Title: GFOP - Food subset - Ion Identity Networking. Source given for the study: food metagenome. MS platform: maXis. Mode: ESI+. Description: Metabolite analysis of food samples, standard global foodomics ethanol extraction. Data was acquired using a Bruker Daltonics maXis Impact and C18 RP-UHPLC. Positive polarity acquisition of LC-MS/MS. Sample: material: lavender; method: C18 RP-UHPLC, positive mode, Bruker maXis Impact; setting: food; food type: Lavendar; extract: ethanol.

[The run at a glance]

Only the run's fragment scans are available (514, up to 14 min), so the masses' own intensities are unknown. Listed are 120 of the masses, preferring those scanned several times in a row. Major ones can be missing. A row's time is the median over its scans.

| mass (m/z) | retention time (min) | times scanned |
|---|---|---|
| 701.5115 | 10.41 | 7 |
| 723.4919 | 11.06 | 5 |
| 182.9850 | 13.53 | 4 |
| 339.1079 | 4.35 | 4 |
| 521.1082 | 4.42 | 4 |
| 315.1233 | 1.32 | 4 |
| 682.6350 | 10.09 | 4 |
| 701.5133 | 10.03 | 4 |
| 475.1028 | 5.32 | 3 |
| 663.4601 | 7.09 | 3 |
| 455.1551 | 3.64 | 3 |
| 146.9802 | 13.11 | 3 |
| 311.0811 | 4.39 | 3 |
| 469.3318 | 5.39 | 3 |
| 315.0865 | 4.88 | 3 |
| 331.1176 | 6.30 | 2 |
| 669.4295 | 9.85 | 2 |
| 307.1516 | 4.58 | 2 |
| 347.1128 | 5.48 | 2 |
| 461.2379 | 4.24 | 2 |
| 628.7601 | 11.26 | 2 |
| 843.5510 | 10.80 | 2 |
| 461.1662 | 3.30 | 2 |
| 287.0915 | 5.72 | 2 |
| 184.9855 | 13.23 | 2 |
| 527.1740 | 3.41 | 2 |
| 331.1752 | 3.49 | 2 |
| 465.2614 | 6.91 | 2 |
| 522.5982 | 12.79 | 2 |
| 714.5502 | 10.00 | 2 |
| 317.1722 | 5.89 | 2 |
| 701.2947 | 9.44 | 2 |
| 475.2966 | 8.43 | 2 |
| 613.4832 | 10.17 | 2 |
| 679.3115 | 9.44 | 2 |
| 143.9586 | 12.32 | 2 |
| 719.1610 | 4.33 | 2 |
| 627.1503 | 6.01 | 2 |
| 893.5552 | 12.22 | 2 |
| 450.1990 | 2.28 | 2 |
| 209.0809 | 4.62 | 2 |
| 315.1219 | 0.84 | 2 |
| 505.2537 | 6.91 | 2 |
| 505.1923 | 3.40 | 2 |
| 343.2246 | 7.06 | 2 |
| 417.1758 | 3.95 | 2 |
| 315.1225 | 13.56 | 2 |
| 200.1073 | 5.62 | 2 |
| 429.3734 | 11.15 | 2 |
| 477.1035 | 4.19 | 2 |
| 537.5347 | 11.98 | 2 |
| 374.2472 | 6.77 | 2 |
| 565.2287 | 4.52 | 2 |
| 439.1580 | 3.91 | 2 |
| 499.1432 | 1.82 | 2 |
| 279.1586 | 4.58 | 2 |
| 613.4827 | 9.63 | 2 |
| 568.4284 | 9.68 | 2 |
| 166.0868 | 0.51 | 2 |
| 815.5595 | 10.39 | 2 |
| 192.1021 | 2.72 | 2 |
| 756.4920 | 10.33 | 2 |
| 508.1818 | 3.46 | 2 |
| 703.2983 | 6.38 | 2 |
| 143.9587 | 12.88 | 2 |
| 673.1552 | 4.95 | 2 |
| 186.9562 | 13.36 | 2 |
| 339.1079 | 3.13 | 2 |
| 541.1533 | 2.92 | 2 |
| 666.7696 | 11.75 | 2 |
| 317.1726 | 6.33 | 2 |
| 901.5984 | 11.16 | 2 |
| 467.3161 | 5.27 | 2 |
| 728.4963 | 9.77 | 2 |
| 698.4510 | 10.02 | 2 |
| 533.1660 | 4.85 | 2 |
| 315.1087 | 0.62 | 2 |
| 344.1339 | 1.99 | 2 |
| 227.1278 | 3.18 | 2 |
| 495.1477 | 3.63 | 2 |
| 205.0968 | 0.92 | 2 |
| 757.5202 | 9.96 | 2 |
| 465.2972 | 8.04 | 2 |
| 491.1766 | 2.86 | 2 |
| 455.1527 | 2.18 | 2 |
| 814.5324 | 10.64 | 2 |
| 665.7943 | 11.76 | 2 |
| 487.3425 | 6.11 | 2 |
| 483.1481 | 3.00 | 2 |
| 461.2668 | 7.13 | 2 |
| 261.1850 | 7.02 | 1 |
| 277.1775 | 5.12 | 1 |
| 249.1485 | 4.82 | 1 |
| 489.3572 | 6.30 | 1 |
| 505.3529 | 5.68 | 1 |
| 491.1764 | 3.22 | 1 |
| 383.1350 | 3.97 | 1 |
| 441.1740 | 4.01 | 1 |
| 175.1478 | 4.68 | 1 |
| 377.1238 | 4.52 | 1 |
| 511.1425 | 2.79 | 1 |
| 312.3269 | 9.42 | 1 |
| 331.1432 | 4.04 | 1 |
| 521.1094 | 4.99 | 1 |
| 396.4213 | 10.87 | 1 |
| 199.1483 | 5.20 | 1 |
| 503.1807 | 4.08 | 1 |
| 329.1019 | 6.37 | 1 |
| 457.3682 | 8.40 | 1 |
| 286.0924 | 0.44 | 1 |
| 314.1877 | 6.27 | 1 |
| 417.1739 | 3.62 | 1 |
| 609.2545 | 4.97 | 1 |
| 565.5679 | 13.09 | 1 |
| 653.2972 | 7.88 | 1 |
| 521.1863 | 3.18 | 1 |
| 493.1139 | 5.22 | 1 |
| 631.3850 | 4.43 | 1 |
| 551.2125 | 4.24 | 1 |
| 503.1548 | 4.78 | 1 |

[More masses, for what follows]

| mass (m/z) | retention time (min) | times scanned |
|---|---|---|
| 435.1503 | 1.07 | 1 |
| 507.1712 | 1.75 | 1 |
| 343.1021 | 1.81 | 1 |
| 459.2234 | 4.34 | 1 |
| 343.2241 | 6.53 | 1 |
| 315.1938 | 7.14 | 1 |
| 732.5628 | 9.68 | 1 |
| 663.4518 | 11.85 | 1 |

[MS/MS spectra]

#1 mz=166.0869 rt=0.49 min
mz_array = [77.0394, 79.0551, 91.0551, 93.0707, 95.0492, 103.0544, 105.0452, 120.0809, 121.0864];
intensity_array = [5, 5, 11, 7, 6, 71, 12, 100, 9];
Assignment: Putatively Phenylalanine (C9H11NO2, [M+H]+): NC(Cc1ccccc1)C(=O)O. Belongs to Organic acids and derivatives > Carboxylic acids and derivatives.
Assigned peaks:
  m/z 79.0551 C6H7+ (*c1ccccc1)
  m/z 91.0551 C7H7+ benzyl/tropylium
  m/z 93.0707 C7H9+ (*Cc1ccccc1)
  m/z 95.0492 C6H7O+
  m/z 103.0544 C8H7+
  m/z 120.0809 C8H10N+ phenylalanine immonium

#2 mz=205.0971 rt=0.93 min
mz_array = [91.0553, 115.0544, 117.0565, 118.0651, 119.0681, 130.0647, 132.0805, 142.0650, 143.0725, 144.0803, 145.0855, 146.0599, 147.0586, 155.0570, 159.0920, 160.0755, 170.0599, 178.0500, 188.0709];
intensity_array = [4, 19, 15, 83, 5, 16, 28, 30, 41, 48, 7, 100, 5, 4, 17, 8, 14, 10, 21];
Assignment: Neutral formula C11H12N2O2 ([M+H]+); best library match Tryptophan, SMILES NC(Cc1c[nH]c2ccccc12)C(=O)O. Class: Indoles and derivatives.
Assigned peaks:
  m/z 115.0544 C9H7+
  m/z 117.0565 C8H7N+•
  m/z 118.0651 C8H8N+ (*c1c[nH]c2ccccc12)
  m/z 130.0647 C9H8N+ indolylmethyl (quinolinium)
  m/z 132.0805 C9H10N+ (*Cc1c[nH]c2ccccc12)
  m/z 142.0650 C10H8N+
  m/z 143.0725 C10H9N+•
  m/z 144.0803 C10H10N+
  m/z 146.0599 C9H8NO+
  m/z 159.0920 C10H11N2+ tryptophan immonium
  m/z 170.0599 C11H8NO+
  m/z 188.0709 C11H10NO2+

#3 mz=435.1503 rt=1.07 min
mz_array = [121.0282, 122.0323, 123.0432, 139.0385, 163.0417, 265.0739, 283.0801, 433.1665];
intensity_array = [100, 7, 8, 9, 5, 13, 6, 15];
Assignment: [M+H]+ of C18H26O12; a weak lead is O=C(OCC1OC(OCC(O)C(O)C(O)CO)C(O)C(O)C1O)c1ccc(O)cc1 or something close to it. Confidence 0.50.
Assigned peaks:
  m/z 121.0282 C7H5O2+
  m/z 123.0432 C7H7O2+
  m/z 139.0385 C7H7O3+
Chance of each structure for C18H26O12 [M+H]+:
  O=C(OCC1OC(OCC(O)C(O)C(O)CO)C(O)C(O)C1O)c1ccc(O)cc1: 0.13
  not listed: 0.87

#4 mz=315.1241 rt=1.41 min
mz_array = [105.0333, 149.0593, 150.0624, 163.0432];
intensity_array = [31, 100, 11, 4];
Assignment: Likely Diethylene glycol dibenzoate, O=C(OCCOCCOC(=O)c1ccccc1)c1ccccc1 or a close isomer (C18H18O5, [M+H]+). Confidence 0.89.
Assigned peaks:
  m/z 105.0333 C7H5O+
  m/z 149.0593 C9H9O2+
Chance of each structure for C18H18O5 [M+H]+:
  Diethylene glycol dibenzoate, O=C(OCCOCCOC(=O)c1ccccc1)c1ccccc1: 0.42
  not listed: 0.58

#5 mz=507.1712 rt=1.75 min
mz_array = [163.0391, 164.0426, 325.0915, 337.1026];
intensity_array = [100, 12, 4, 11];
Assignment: [M+H]+ of C21H30O14; a weak lead is hebitol II, O=C(C=Cc1ccc(O)c(O)c1)OCC1OC(OCC(O)C(O)C(O)C(O)CO)C(O)C(O)C1O or something close to it. Confidence 0.60. Class: Fatty Acyls.
Assigned peaks:
  m/z 163.0391 C9H7O3+
  m/z 325.0915 C15H17O8+

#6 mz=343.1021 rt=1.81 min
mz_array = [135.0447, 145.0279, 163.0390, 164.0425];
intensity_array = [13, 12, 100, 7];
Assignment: [M+H]+ of C15H18O9; a weak lead is Caffeic acid hexoside, O=C(C=Cc1ccc(O)c(O)c1)OC1OC(CO)C(O)C(O)C1O or something close to it. Confidence 0.60. Class: Cinnamic acids and derivatives.
Assigned peaks:
  m/z 135.0447 C8H7O2+
  m/z 145.0279 C9H5O2+
  m/z 163.0390 C9H7O3+

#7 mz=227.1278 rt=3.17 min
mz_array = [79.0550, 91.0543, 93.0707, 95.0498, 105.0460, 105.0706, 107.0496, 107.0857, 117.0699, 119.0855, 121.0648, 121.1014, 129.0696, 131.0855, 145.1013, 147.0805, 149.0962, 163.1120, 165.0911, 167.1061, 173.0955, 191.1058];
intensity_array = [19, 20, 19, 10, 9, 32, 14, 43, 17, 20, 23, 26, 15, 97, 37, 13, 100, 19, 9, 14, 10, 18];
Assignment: Neutral formula C12H18O4 ([M+H]+); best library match 12-hydroxyjasmonic acid, SMILES O=C(O)CC1CCC(=O)C1CC=CCCO. Belongs to Lipids and lipid-like molecules > Fatty Acyls.
Assigned peaks:
  m/z 79.0550 C6H7+
  m/z 91.0543 C7H7+
  m/z 93.0707 C7H9+
  m/z 95.0498 C6H7O+
  m/z 105.0706 C8H9+
  m/z 107.0496 C7H7O+
  m/z 107.0857 C8H11+
  m/z 117.0699 C9H9+
  m/z 119.0855 C9H11+
  m/z 121.0648 C8H9O+
  m/z 121.1014 C9H13+
  m/z 129.0696 C10H9+
  m/z 131.0855 C10H11+
  m/z 145.1013 C11H13+
  m/z 147.0805 C10H11O+
  m/z 149.0962 C10H13O+
  m/z 163.1120 C11H15O+
  m/z 165.0911 C10H13O2+
  m/z 167.1061 C10H15O2+ (*C1CCC(=O)C1CC=CCCO)
  m/z 173.0955 C12H13O+
  m/z 191.1058 C12H15O2+

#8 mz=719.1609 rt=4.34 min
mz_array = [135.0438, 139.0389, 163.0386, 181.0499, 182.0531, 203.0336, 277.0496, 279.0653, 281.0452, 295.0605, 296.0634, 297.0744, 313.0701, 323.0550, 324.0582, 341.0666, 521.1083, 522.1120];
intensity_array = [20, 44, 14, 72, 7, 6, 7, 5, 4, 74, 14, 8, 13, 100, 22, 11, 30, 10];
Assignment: C36H30O16, seen as [M+H]+. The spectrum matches Salvianolic acid B, O=C(C=Cc1ccc(O)c2c1C(C(=O)OC(Cc1ccc(O)c(O)c1)C(=O)O)C(c1ccc(O)c(O)c1)O2)OC(Cc1ccc(O)c(O)c1)C(=O)O (MSI level 2). Compound class: Phenylpropanoids and polyketides > 2-arylbenzofuran flavonoids.
Assigned peaks:
  m/z 135.0438 C8H7O2+
  m/z 139.0389 C7H7O3+
  m/z 163.0386 C9H7O3+ caffeoyl acylium
  m/z 181.0499 C9H9O4+ (*C(Cc1ccc(O)c(O)c1)C(=O)O)
  m/z 203.0336 C11H7O4+
  m/z 277.0496 C17H9O4+
  m/z 279.0653 C17H11O4+
  m/z 281.0452 C16H9O5+
  m/z 295.0605 C17H11O5+
  m/z 313.0701 C17H13O6+
  m/z 323.0550 C18H11O6+
  m/z 341.0666 C18H13O7+
  m/z 521.1083 C27H21O11+

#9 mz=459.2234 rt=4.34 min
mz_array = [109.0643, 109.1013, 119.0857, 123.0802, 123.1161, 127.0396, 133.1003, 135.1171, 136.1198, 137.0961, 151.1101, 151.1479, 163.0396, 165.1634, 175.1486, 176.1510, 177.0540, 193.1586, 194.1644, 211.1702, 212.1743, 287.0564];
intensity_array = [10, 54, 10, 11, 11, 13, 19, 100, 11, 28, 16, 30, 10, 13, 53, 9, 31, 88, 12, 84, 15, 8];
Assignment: [M+H]+ of C22H34O10; a weak lead is CC1=CC(=O)CC(C)(C)C1CCC(C)OC1OC(COC(=O)CC(=O)O)C(O)C(O)C1O or something close to it. Confidence 0.67. Class: Fatty Acyls.
Assigned peaks:
  m/z 109.0643 C7H9O+
  m/z 109.1013 C8H13+
  m/z 119.0857 C9H11+
  m/z 123.0802 C8H11O+
  m/z 123.1161 C9H15+
  m/z 127.0396 C6H7O3+
  m/z 133.1003 C10H13+
  m/z 135.1171 C10H15+
  m/z 137.0961 C9H13O+
  m/z 151.1479 C11H19+
  m/z 163.0396 C9H7O3+
  m/z 165.1634 C12H21+
  m/z 175.1486 C13H19+
  m/z 177.0540 C10H9O3+
  m/z 193.1586 C13H21O+
  m/z 211.1702 C13H23O2+

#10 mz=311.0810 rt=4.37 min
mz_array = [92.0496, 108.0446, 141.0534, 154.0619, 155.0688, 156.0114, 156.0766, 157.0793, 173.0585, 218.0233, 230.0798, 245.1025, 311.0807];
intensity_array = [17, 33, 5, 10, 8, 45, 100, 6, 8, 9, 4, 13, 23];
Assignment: [M+H]+ of C12H14N4O4S, probably Sulfadimethoxine, COc1cc(NS(=O)(=O)c2ccc(N)cc2)nc(OC)n1. Confidence 0.79. Class: Benzene and substituted derivatives.
Assigned peaks:
  m/z 92.0496 C6H6N+ (*c1ccc(N)cc1)
  m/z 108.0446 C6H6NO+
  m/z 154.0619 C6H8N3O2+ (*Nc1cc(OC)nc(OC)n1)
  m/z 156.0114 C6H6NO2S+ (*S(=O)(=O)c1ccc(N)cc1)
  m/z 156.0766 C6H10N3O2+ (*Nc1cc(OC)nc(OC)n1)
  m/z 218.0233 C6H8N3O4S+ (*S(=O)(=O)Nc1cc(OC)nc(OC)n1)
  m/z 245.1025 C12H13N4O2+
  m/z 311.0807 C12H15N4O4S+ (precursor)
Chance of each structure for C12H14N4O4S [M+H]+:
  Sulfadimethoxine, COc1cc(NS(=O)(=O)c2ccc(N)cc2)nc(OC)n1: 0.79
  sulphamoprine, COc1cc(OC)nc(NS(=O)(=O)c2ccc(N)cc2)n1: 0.09
  Sulfadoxine, COc1ncnc(NS(=O)(=O)c2ccc(N)cc2)c1OC: 0.05
  not listed: 0.07

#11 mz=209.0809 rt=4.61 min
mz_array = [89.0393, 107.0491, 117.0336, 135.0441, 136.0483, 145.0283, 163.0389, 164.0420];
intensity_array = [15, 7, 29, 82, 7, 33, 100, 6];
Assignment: [M+H]+, C11H12O4, CCOC(=O)C=Cc1ccc(O)c(O)c1, Ethyl caffeate [level 2]. Compound class: Phenylpropanoids and polyketides > Cinnamic acids and derivatives.
Assigned peaks:
  m/z 89.0393 C7H5+
  m/z 107.0491 C7H7O+
  m/z 117.0336 C8H5O+
  m/z 135.0441 C8H7O2+ (*C=Cc1ccc(O)c(O)c1)
  m/z 145.0283 C9H5O2+
  m/z 163.0389 C9H7O3+ caffeoyl acylium

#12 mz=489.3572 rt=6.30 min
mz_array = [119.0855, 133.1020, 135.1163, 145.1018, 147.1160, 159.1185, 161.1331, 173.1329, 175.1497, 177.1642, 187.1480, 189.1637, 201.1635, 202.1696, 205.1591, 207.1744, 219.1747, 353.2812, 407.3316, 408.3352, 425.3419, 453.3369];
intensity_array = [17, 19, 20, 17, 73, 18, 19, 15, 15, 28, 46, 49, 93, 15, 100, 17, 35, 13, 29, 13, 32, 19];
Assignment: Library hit: euscaphic acid; C30H48O5; [M+H]+; C1CC(C)C(C)(O)C2C3=CCC4C5(C)CC(O)C(O)C(C)(C)C5CCC4(C)C3(C)CCC12C(=O)O. The isomer arjunic acid (CC1(C)CCC2(C(=O)O)CCC3(C)C(=CCC4C5(C)CC(O)C(O)C(C)(C)C5CCC43C)C2C1O) fits about as well. Belongs to Lipids and lipid-like molecules > Prenol lipids.
Assigned peaks:
  m/z 119.0855 C9H11+
  m/z 133.1020 C10H13+
  m/z 135.1163 C10H15+
  m/z 145.1018 C11H13+
  m/z 147.1160 C11H15+
  m/z 161.1331 C12H17+
  m/z 173.1329 C13H17+
  m/z 177.1642 C13H21+
  m/z 187.1480 C14H19+
  m/z 189.1637 C14H21+
  m/z 201.1635 C15H21+
  m/z 205.1591 C14H21O+
  m/z 207.1744 C14H23O+
  m/z 219.1747 C15H23O+
  m/z 407.3316 C29H43O+
  m/z 425.3419 C29H45O2+
  m/z 453.3369 C30H45O3+

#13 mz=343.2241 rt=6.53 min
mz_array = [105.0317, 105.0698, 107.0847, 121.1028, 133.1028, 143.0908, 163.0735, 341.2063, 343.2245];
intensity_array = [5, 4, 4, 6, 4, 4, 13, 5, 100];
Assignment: [M+Na]+ of C20H32O3; best candidate, uncertain: Grindelic acid, CC1=CCC2C(C)(C)CCCC2(C)C12CCC(C)(CC(=O)O)O2. Confidence 0.66.
Assigned peaks:
  m/z 105.0317 C5H6NaO+
  m/z 105.0698 C8H9+
  m/z 107.0847 C8H11+
  m/z 163.0735 C8H12NaO2+
  m/z 343.2245 C20H32NaO3+ (precursor)
Chance of each structure for C20H32O3 [M+Na]+:
  Grindelic acid, CC1=CCC2C(C)(C)CCCC2(C)C12CCC(C)(CC(=O)O)O2: 0.66
  not listed: 0.34

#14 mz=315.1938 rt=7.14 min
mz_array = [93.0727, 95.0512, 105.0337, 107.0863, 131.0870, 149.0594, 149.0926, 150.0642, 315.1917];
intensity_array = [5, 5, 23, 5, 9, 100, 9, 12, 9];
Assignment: [M+Na]+ of C18H28O3; best candidate, uncertain: 2-nonoxyethyl benzoate, CCCCCCCCCOCCOC(=O)c1ccccc1. Confidence 0.66.
Assigned peaks:
  m/z 105.0337 C7H5O+
  m/z 107.0863 C8H11+
  m/z 149.0594 C9H9O2+
  m/z 315.1917 C18H28NaO3+ (precursor)
Chance of each structure for C18H28O3 [M+Na]+:
  2-nonoxyethyl benzoate, CCCCCCCCCOCCOC(=O)c1ccccc1: 0.66
  not listed: 0.34

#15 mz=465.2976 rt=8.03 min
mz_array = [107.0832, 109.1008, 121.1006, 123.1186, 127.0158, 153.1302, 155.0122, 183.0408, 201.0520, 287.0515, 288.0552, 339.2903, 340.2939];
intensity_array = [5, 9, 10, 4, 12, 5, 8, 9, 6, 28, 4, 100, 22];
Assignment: [M+H]+ of C23H45O7P; a weak lead is CCCCCCCCC=CCCCCCCCC(=O)OCC(O)COP(=O)(O)OCC or something close to it. Confidence 0.51. Class: Glycerophospholipids. Another ion of the same compound would help confirm this.
Assigned peaks:
  m/z 109.1008 C8H13+
  m/z 121.1006 C9H13+
  m/z 127.0158 C2H8O4P+
  m/z 183.0408 C5H12O5P+
  m/z 201.0520 C5H14O6P+
  m/z 339.2903 C21H39O3+

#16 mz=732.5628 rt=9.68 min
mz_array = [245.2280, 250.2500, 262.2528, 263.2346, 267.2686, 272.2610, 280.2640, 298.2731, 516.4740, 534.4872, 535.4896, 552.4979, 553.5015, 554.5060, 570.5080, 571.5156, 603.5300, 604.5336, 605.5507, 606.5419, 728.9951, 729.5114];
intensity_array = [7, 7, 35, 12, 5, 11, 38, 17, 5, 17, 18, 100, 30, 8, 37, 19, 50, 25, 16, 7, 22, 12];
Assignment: A weak lead: HexCer 34:1;O4, C40H77NO10, [M+H]+. Confidence 0.52.
Assigned peaks:
  m/z 262.2528 C18H32N+
  m/z 267.2686 C18H35O+
  m/z 280.2640 C18H34NO+
  m/z 534.4872 C34H64NO3+
  m/z 552.4979 C34H66NO4+
  m/z 570.5080 C34H68NO5+
  m/z 605.5507 C39H73O4+

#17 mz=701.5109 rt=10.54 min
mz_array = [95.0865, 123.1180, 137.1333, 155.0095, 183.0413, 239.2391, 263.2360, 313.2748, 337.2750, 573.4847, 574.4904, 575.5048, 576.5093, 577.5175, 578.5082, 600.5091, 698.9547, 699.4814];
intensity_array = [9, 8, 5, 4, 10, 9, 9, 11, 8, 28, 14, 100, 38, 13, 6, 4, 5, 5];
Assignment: [M+H]+ of C39H73O8P; a weak lead is 1-palmitoyl-2-linoleoyl-glycero-3-phosphoethanol, CCCCCC=CCC=CCCCCCCCC(=O)OC(COC(=O)CCCCCCCCCCCCCCC)COP(=O)(O)OCC or something close to it. Confidence 0.55. Class: Glycerophospholipids.
Assigned peaks:
  m/z 95.0865 C7H11+
  m/z 137.1333 C10H17+
  m/z 155.0095 C3H8O5P+
  m/z 183.0413 C5H12O5P+
  m/z 263.2360 C18H31O+
  m/z 575.5048 C37H67O4+
  m/z 577.5175 C37H69O4+

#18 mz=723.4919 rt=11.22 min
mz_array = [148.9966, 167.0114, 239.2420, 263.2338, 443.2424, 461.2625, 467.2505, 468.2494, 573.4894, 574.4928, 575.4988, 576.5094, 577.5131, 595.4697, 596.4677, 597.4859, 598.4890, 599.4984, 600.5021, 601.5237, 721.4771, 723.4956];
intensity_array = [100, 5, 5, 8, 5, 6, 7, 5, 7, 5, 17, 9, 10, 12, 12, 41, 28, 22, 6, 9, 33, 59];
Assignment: [M+Na]+ of C39H73O8P; a weak lead is CCCCCC=CCC=CCCCCCCCC(=O)OCC(COP(=O)(O)OCC)OC(=O)CCCCCCCCCCCCCCC or something close to it. Confidence 0.53. Class: Glycerophospholipids.
Assigned peaks:
  m/z 148.9966 C2H7NaO4P+
  m/z 167.0114 C4H8O5P+
  m/z 263.2338 C16H32NaO+
  m/z 461.2625 C21H43NaO7P+
  m/z 573.4894 C37H65O4+
  m/z 723.4956 C39H73NaO8P+ (precursor)

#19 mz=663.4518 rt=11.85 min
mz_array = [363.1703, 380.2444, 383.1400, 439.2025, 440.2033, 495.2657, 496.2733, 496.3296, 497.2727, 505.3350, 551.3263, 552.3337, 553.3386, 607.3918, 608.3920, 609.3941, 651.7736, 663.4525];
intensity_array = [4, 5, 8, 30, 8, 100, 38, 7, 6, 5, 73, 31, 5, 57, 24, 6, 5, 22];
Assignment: C42H63O4P, seen as [M+H]+. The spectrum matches Tris(2,4-di-tert-butylphenyl)phosphate, CC(C)(C)c1ccc(OP(=O)(Oc2ccc(C(C)(C)C)cc2C(C)(C)C)Oc2ccc(C(C)(C)C)cc2C(C)(C)C)c(C(C)(C)C)c1 (MSI level 2). Compound class: Organic phosphoric acids and derivatives.
Assigned peaks:
  m/z 383.1400 C22H24O4P+
  m/z 439.2025 C26H32O4P+
  m/z 495.2657 C30H40O4P+
  m/z 496.2733 C30H41O4P+•
  m/z 607.3918 C38H56O4P+
  m/z 663.4525 C42H64O4P+ (precursor)

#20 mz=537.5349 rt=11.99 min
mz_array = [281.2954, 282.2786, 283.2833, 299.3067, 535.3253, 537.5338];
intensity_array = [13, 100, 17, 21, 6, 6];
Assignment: [M+H]+ of C34H68N2O2; a weak lead is N-[2-(hexadecanoylamino)ethyl]hexadecanamide, CCCCCCCCCCCCCCCC(=O)NCCNC(=O)CCCCCCCCCCCCCCC or something close to it. Confidence 0.68. Class: Fatty Acyls.
Assigned peaks:
  m/z 281.2954 C18H37N2+
  m/z 282.2786 C18H36NO+
  m/z 299.3067 C18H39N2O+
  m/z 537.5338 C34H69N2O2+ (precursor)

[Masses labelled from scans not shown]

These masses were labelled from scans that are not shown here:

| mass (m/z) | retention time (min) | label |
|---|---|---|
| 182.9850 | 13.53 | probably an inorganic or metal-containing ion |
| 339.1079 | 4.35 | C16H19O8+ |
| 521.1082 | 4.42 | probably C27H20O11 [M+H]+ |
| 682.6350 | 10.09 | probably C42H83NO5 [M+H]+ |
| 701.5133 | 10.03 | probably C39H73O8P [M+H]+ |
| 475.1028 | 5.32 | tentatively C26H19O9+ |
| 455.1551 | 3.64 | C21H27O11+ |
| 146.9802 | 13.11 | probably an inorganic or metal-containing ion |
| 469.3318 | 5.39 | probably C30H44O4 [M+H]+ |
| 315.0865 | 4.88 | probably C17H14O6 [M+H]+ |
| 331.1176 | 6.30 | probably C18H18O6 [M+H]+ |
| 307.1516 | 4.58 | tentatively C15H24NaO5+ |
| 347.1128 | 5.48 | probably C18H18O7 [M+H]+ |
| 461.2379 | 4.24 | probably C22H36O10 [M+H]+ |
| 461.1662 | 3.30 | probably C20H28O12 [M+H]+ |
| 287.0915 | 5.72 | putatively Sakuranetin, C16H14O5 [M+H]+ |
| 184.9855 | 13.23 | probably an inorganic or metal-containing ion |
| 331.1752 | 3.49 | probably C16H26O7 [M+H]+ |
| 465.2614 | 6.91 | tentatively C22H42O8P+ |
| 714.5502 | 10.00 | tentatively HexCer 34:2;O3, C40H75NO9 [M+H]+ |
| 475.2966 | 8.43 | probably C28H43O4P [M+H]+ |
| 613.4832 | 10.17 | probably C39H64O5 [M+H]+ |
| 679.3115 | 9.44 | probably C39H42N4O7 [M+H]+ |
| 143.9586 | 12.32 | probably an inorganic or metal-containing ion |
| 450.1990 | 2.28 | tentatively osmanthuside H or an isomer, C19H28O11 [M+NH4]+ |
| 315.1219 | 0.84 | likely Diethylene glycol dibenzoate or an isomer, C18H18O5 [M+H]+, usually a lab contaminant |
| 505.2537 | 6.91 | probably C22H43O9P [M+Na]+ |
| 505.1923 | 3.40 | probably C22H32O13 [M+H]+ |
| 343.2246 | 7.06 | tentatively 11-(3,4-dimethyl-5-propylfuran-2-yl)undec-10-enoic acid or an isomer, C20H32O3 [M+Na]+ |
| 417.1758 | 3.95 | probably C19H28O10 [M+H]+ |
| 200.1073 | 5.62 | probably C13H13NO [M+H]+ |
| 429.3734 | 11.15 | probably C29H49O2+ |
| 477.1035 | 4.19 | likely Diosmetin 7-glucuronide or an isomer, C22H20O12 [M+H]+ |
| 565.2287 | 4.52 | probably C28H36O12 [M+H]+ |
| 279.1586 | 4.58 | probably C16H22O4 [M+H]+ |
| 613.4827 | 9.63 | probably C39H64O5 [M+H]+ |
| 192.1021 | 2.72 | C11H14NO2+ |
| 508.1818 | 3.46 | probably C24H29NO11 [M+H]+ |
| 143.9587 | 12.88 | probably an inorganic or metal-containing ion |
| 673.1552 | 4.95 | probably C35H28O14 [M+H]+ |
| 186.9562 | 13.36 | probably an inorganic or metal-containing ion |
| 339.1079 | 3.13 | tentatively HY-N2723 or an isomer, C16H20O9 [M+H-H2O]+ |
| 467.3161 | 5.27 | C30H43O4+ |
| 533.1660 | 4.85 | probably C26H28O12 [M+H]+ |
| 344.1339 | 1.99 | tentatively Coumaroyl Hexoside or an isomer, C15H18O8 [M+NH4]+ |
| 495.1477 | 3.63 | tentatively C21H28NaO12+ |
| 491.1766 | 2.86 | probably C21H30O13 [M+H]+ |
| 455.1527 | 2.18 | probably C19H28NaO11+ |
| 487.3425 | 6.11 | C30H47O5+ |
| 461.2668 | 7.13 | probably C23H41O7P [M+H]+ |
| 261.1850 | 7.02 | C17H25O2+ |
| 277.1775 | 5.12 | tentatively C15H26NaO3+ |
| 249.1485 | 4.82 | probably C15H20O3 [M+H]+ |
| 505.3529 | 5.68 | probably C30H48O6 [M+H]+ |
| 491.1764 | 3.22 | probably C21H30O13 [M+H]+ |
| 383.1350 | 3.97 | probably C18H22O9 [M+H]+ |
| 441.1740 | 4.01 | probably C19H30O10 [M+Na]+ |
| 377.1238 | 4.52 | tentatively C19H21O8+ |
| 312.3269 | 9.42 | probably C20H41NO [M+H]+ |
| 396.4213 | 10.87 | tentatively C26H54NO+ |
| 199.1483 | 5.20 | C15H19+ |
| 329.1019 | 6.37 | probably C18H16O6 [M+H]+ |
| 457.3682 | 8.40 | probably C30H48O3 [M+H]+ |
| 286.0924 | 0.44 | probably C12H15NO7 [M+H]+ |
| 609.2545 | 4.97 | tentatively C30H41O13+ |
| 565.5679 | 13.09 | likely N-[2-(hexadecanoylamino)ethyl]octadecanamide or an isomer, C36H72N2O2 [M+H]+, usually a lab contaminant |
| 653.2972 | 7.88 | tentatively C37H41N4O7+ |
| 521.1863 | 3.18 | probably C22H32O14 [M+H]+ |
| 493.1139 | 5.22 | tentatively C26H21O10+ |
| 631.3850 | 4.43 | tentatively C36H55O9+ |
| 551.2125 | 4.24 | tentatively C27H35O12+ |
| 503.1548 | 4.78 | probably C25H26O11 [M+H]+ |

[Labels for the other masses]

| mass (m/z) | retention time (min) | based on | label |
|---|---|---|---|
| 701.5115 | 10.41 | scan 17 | tentatively 1-palmitoyl-2-linoleoyl-glycero-3-phosphoethanol or an isomer, C39H73O8P [M+H]+ |
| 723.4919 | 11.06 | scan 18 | tentatively CCCCCC=CCC=CCCCCCCCC(=O)OCC(COP(=O)(O)OCC)OC(=O)CCCCCCCCCCCCCCC or an isomer, C39H73O8P [M+Na]+ |
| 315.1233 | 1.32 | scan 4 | likely Diethylene glycol dibenzoate or an isomer, C18H18O5 [M+H]+, usually a lab contaminant |
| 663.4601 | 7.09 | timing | probably [2M+Na]+ of the molecule that gives 343.2246 (C20H32O3) |
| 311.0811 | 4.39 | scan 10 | likely Sulfadimethoxine, C12H14N4O4S [M+H]+, often an added standard |
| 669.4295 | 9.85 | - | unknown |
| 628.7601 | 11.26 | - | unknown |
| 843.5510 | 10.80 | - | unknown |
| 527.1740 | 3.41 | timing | probably [M+Na]+ of the molecule that gives 505.1923 (C22H32O13) |
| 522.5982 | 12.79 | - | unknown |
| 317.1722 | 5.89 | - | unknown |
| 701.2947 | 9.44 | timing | probably [M+Na]+ of the molecule that gives 679.3115 (C39H42N4O7) |
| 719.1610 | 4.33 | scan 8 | putatively Salvianolic acid B, C36H30O16 [M+H]+ |
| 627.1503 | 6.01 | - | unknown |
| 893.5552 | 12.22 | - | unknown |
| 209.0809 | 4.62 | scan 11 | putatively Ethyl caffeate, C11H12O4 [M+H]+ |
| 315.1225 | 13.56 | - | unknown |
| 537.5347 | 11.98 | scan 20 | tentatively N-[2-(hexadecanoylamino)ethyl]hexadecanamide or an isomer, C34H68N2O2 [M+H]+, usually a lab contaminant |
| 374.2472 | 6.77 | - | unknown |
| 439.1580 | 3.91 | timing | probably [M+Na]+ of the molecule that gives 417.1758 (C19H28O10) |
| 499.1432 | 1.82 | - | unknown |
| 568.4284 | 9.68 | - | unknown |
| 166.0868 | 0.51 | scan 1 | putatively Phenylalanine, C9H11NO2 [M+H]+ |
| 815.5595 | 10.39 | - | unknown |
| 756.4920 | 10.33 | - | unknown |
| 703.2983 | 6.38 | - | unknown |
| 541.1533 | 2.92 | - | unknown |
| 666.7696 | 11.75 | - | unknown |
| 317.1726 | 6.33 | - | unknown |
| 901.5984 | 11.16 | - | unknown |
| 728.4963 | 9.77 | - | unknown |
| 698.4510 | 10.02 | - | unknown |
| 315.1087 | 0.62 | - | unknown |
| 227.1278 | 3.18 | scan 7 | putatively 12-hydroxyjasmonic acid, C12H18O4 [M+H]+ |
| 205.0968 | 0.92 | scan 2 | putatively Tryptophan, C11H12N2O2 [M+H]+ |
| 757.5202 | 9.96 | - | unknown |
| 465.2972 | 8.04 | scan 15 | tentatively CCCCCCCCC=CCCCCCCCC(=O)OCC(O)COP(=O)(O)OCC or an isomer, C23H45O7P [M+H]+ |
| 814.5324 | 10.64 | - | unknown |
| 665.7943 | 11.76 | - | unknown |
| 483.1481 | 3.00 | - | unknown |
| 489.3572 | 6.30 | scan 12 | putatively euscaphic acid or an isomer, C30H48O5 [M+H]+ |
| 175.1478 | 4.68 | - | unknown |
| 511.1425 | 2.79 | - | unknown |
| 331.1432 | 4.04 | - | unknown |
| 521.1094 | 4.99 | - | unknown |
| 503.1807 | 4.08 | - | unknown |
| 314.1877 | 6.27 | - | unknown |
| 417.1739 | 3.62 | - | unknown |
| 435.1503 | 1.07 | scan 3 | tentatively O=C(OCC1OC(OCC(O)C(O)C(O)CO)C(O)C(O)C1O)c1ccc(O)cc1 or an isomer, C18H26O12 [M+H]+ |
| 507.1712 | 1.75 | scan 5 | tentatively hebitol II or an isomer, C21H30O14 [M+H]+ |
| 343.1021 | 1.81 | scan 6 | tentatively Caffeic acid hexoside or an isomer, C15H18O9 [M+H]+ |
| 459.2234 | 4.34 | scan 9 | tentatively CC1=CC(=O)CC(C)(C)C1CCC(C)OC1OC(COC(=O)CC(=O)O)C(O)C(O)C1O or an isomer, C22H34O10 [M+H]+ |
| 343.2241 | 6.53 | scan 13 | tentatively Grindelic acid, C20H32O3 [M+Na]+ |
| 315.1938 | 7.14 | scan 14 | tentatively 2-nonoxyethyl benzoate, C18H28O3 [M+Na]+, usually a lab contaminant |
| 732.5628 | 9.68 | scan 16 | tentatively HexCer 34:1;O4, C40H77NO10 [M+H]+ |
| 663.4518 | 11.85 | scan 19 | putatively Tris(2,4-di-tert-butylphenyl)phosphate, C42H63O4P [M+H]+, usually a lab contaminant |

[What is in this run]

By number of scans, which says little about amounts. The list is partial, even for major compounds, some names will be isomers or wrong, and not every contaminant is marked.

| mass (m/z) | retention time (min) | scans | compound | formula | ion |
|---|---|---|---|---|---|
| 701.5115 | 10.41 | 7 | tentatively 1-palmitoyl-2-linoleoyl-glycero-3-phosphoethanol or an isomer | C39H73O8P | [M+H]+ |
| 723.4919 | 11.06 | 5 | tentatively CCCCCC=CCC=CCCCCCCCC(=O)OCC(COP(=O)(O)OCC)OC(=O)CCCCCCCCCCCCCCC or an isomer | C39H73O8P | [M+Na]+ |
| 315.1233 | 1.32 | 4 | likely Diethylene glycol dibenzoate or an isomer, usually a lab contaminant | C18H18O5 | [M+H]+ |
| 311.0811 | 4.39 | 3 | likely Sulfadimethoxine, often an added standard | C12H14N4O4S | [M+H]+ |
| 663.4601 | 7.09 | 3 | tentatively 11-(3,4-dimethyl-5-propylfuran-2-yl)undec-10-enoic acid or an isomer | C20H32O3 | probably [2M+Na]+ |
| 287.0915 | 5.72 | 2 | putatively Sakuranetin | C16H14O5 | [M+H]+ |
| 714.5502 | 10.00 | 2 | tentatively HexCer 34:2;O3 | C40H75NO9 | [M+H]+ |
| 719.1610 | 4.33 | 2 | putatively Salvianolic acid B | C36H30O16 | [M+H]+ |
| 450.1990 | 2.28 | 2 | tentatively osmanthuside H or an isomer | C19H28O11 | [M+NH4]+ |
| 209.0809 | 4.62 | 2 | putatively Ethyl caffeate | C11H12O4 | [M+H]+ |
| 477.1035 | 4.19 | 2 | likely Diosmetin 7-glucuronide or an isomer | C22H20O12 | [M+H]+ |
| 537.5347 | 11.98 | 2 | tentatively N-[2-(hexadecanoylamino)ethyl]hexadecanamide or an isomer, usually a lab contaminant | C34H68N2O2 | [M+H]+ |
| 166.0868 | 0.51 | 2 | putatively Phenylalanine | C9H11NO2 | [M+H]+ |
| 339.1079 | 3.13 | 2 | tentatively HY-N2723 or an isomer | C16H20O9 | [M+H-H2O]+ |
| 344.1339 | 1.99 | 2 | tentatively Coumaroyl Hexoside or an isomer | C15H18O8 | [M+NH4]+ |
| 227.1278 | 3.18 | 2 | putatively 12-hydroxyjasmonic acid | C12H18O4 | [M+H]+ |
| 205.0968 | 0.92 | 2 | putatively Tryptophan | C11H12N2O2 | [M+H]+ |
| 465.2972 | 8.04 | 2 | tentatively CCCCCCCCC=CCCCCCCCC(=O)OCC(O)COP(=O)(O)OCC or an isomer | C23H45O7P | [M+H]+ |
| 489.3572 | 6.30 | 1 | putatively euscaphic acid or an isomer | C30H48O5 | [M+H]+ |
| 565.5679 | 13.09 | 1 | likely N-[2-(hexadecanoylamino)ethyl]octadecanamide or an isomer, usually a lab contaminant | C36H72N2O2 | [M+H]+ |
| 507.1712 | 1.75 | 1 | tentatively hebitol II or an isomer | C21H30O14 | [M+H]+ |
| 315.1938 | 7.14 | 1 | tentatively 2-nonoxyethyl benzoate, usually a lab contaminant | C18H28O3 | [M+Na]+ |
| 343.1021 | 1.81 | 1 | tentatively Caffeic acid hexoside or an isomer | C15H18O9 | [M+H]+ |
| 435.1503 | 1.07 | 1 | tentatively O=C(OCC1OC(OCC(O)C(O)C(O)CO)C(O)C(O)C1O)c1ccc(O)cc1 or an isomer | C18H26O12 | [M+H]+ |
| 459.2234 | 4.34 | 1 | tentatively CC1=CC(=O)CC(C)(C)C1CCC(C)OC1OC(COC(=O)CC(=O)O)C(O)C(O)C1O or an isomer | C22H34O10 | [M+H]+ |
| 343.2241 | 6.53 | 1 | tentatively Grindelic acid | C20H32O3 | [M+Na]+ |
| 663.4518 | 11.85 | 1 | putatively Tris(2,4-di-tert-butylphenyl)phosphate, usually a lab contaminant | C42H63O4P | [M+H]+ |
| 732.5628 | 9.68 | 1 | tentatively HexCer 34:1;O4 | C40H77NO10 | [M+H]+ |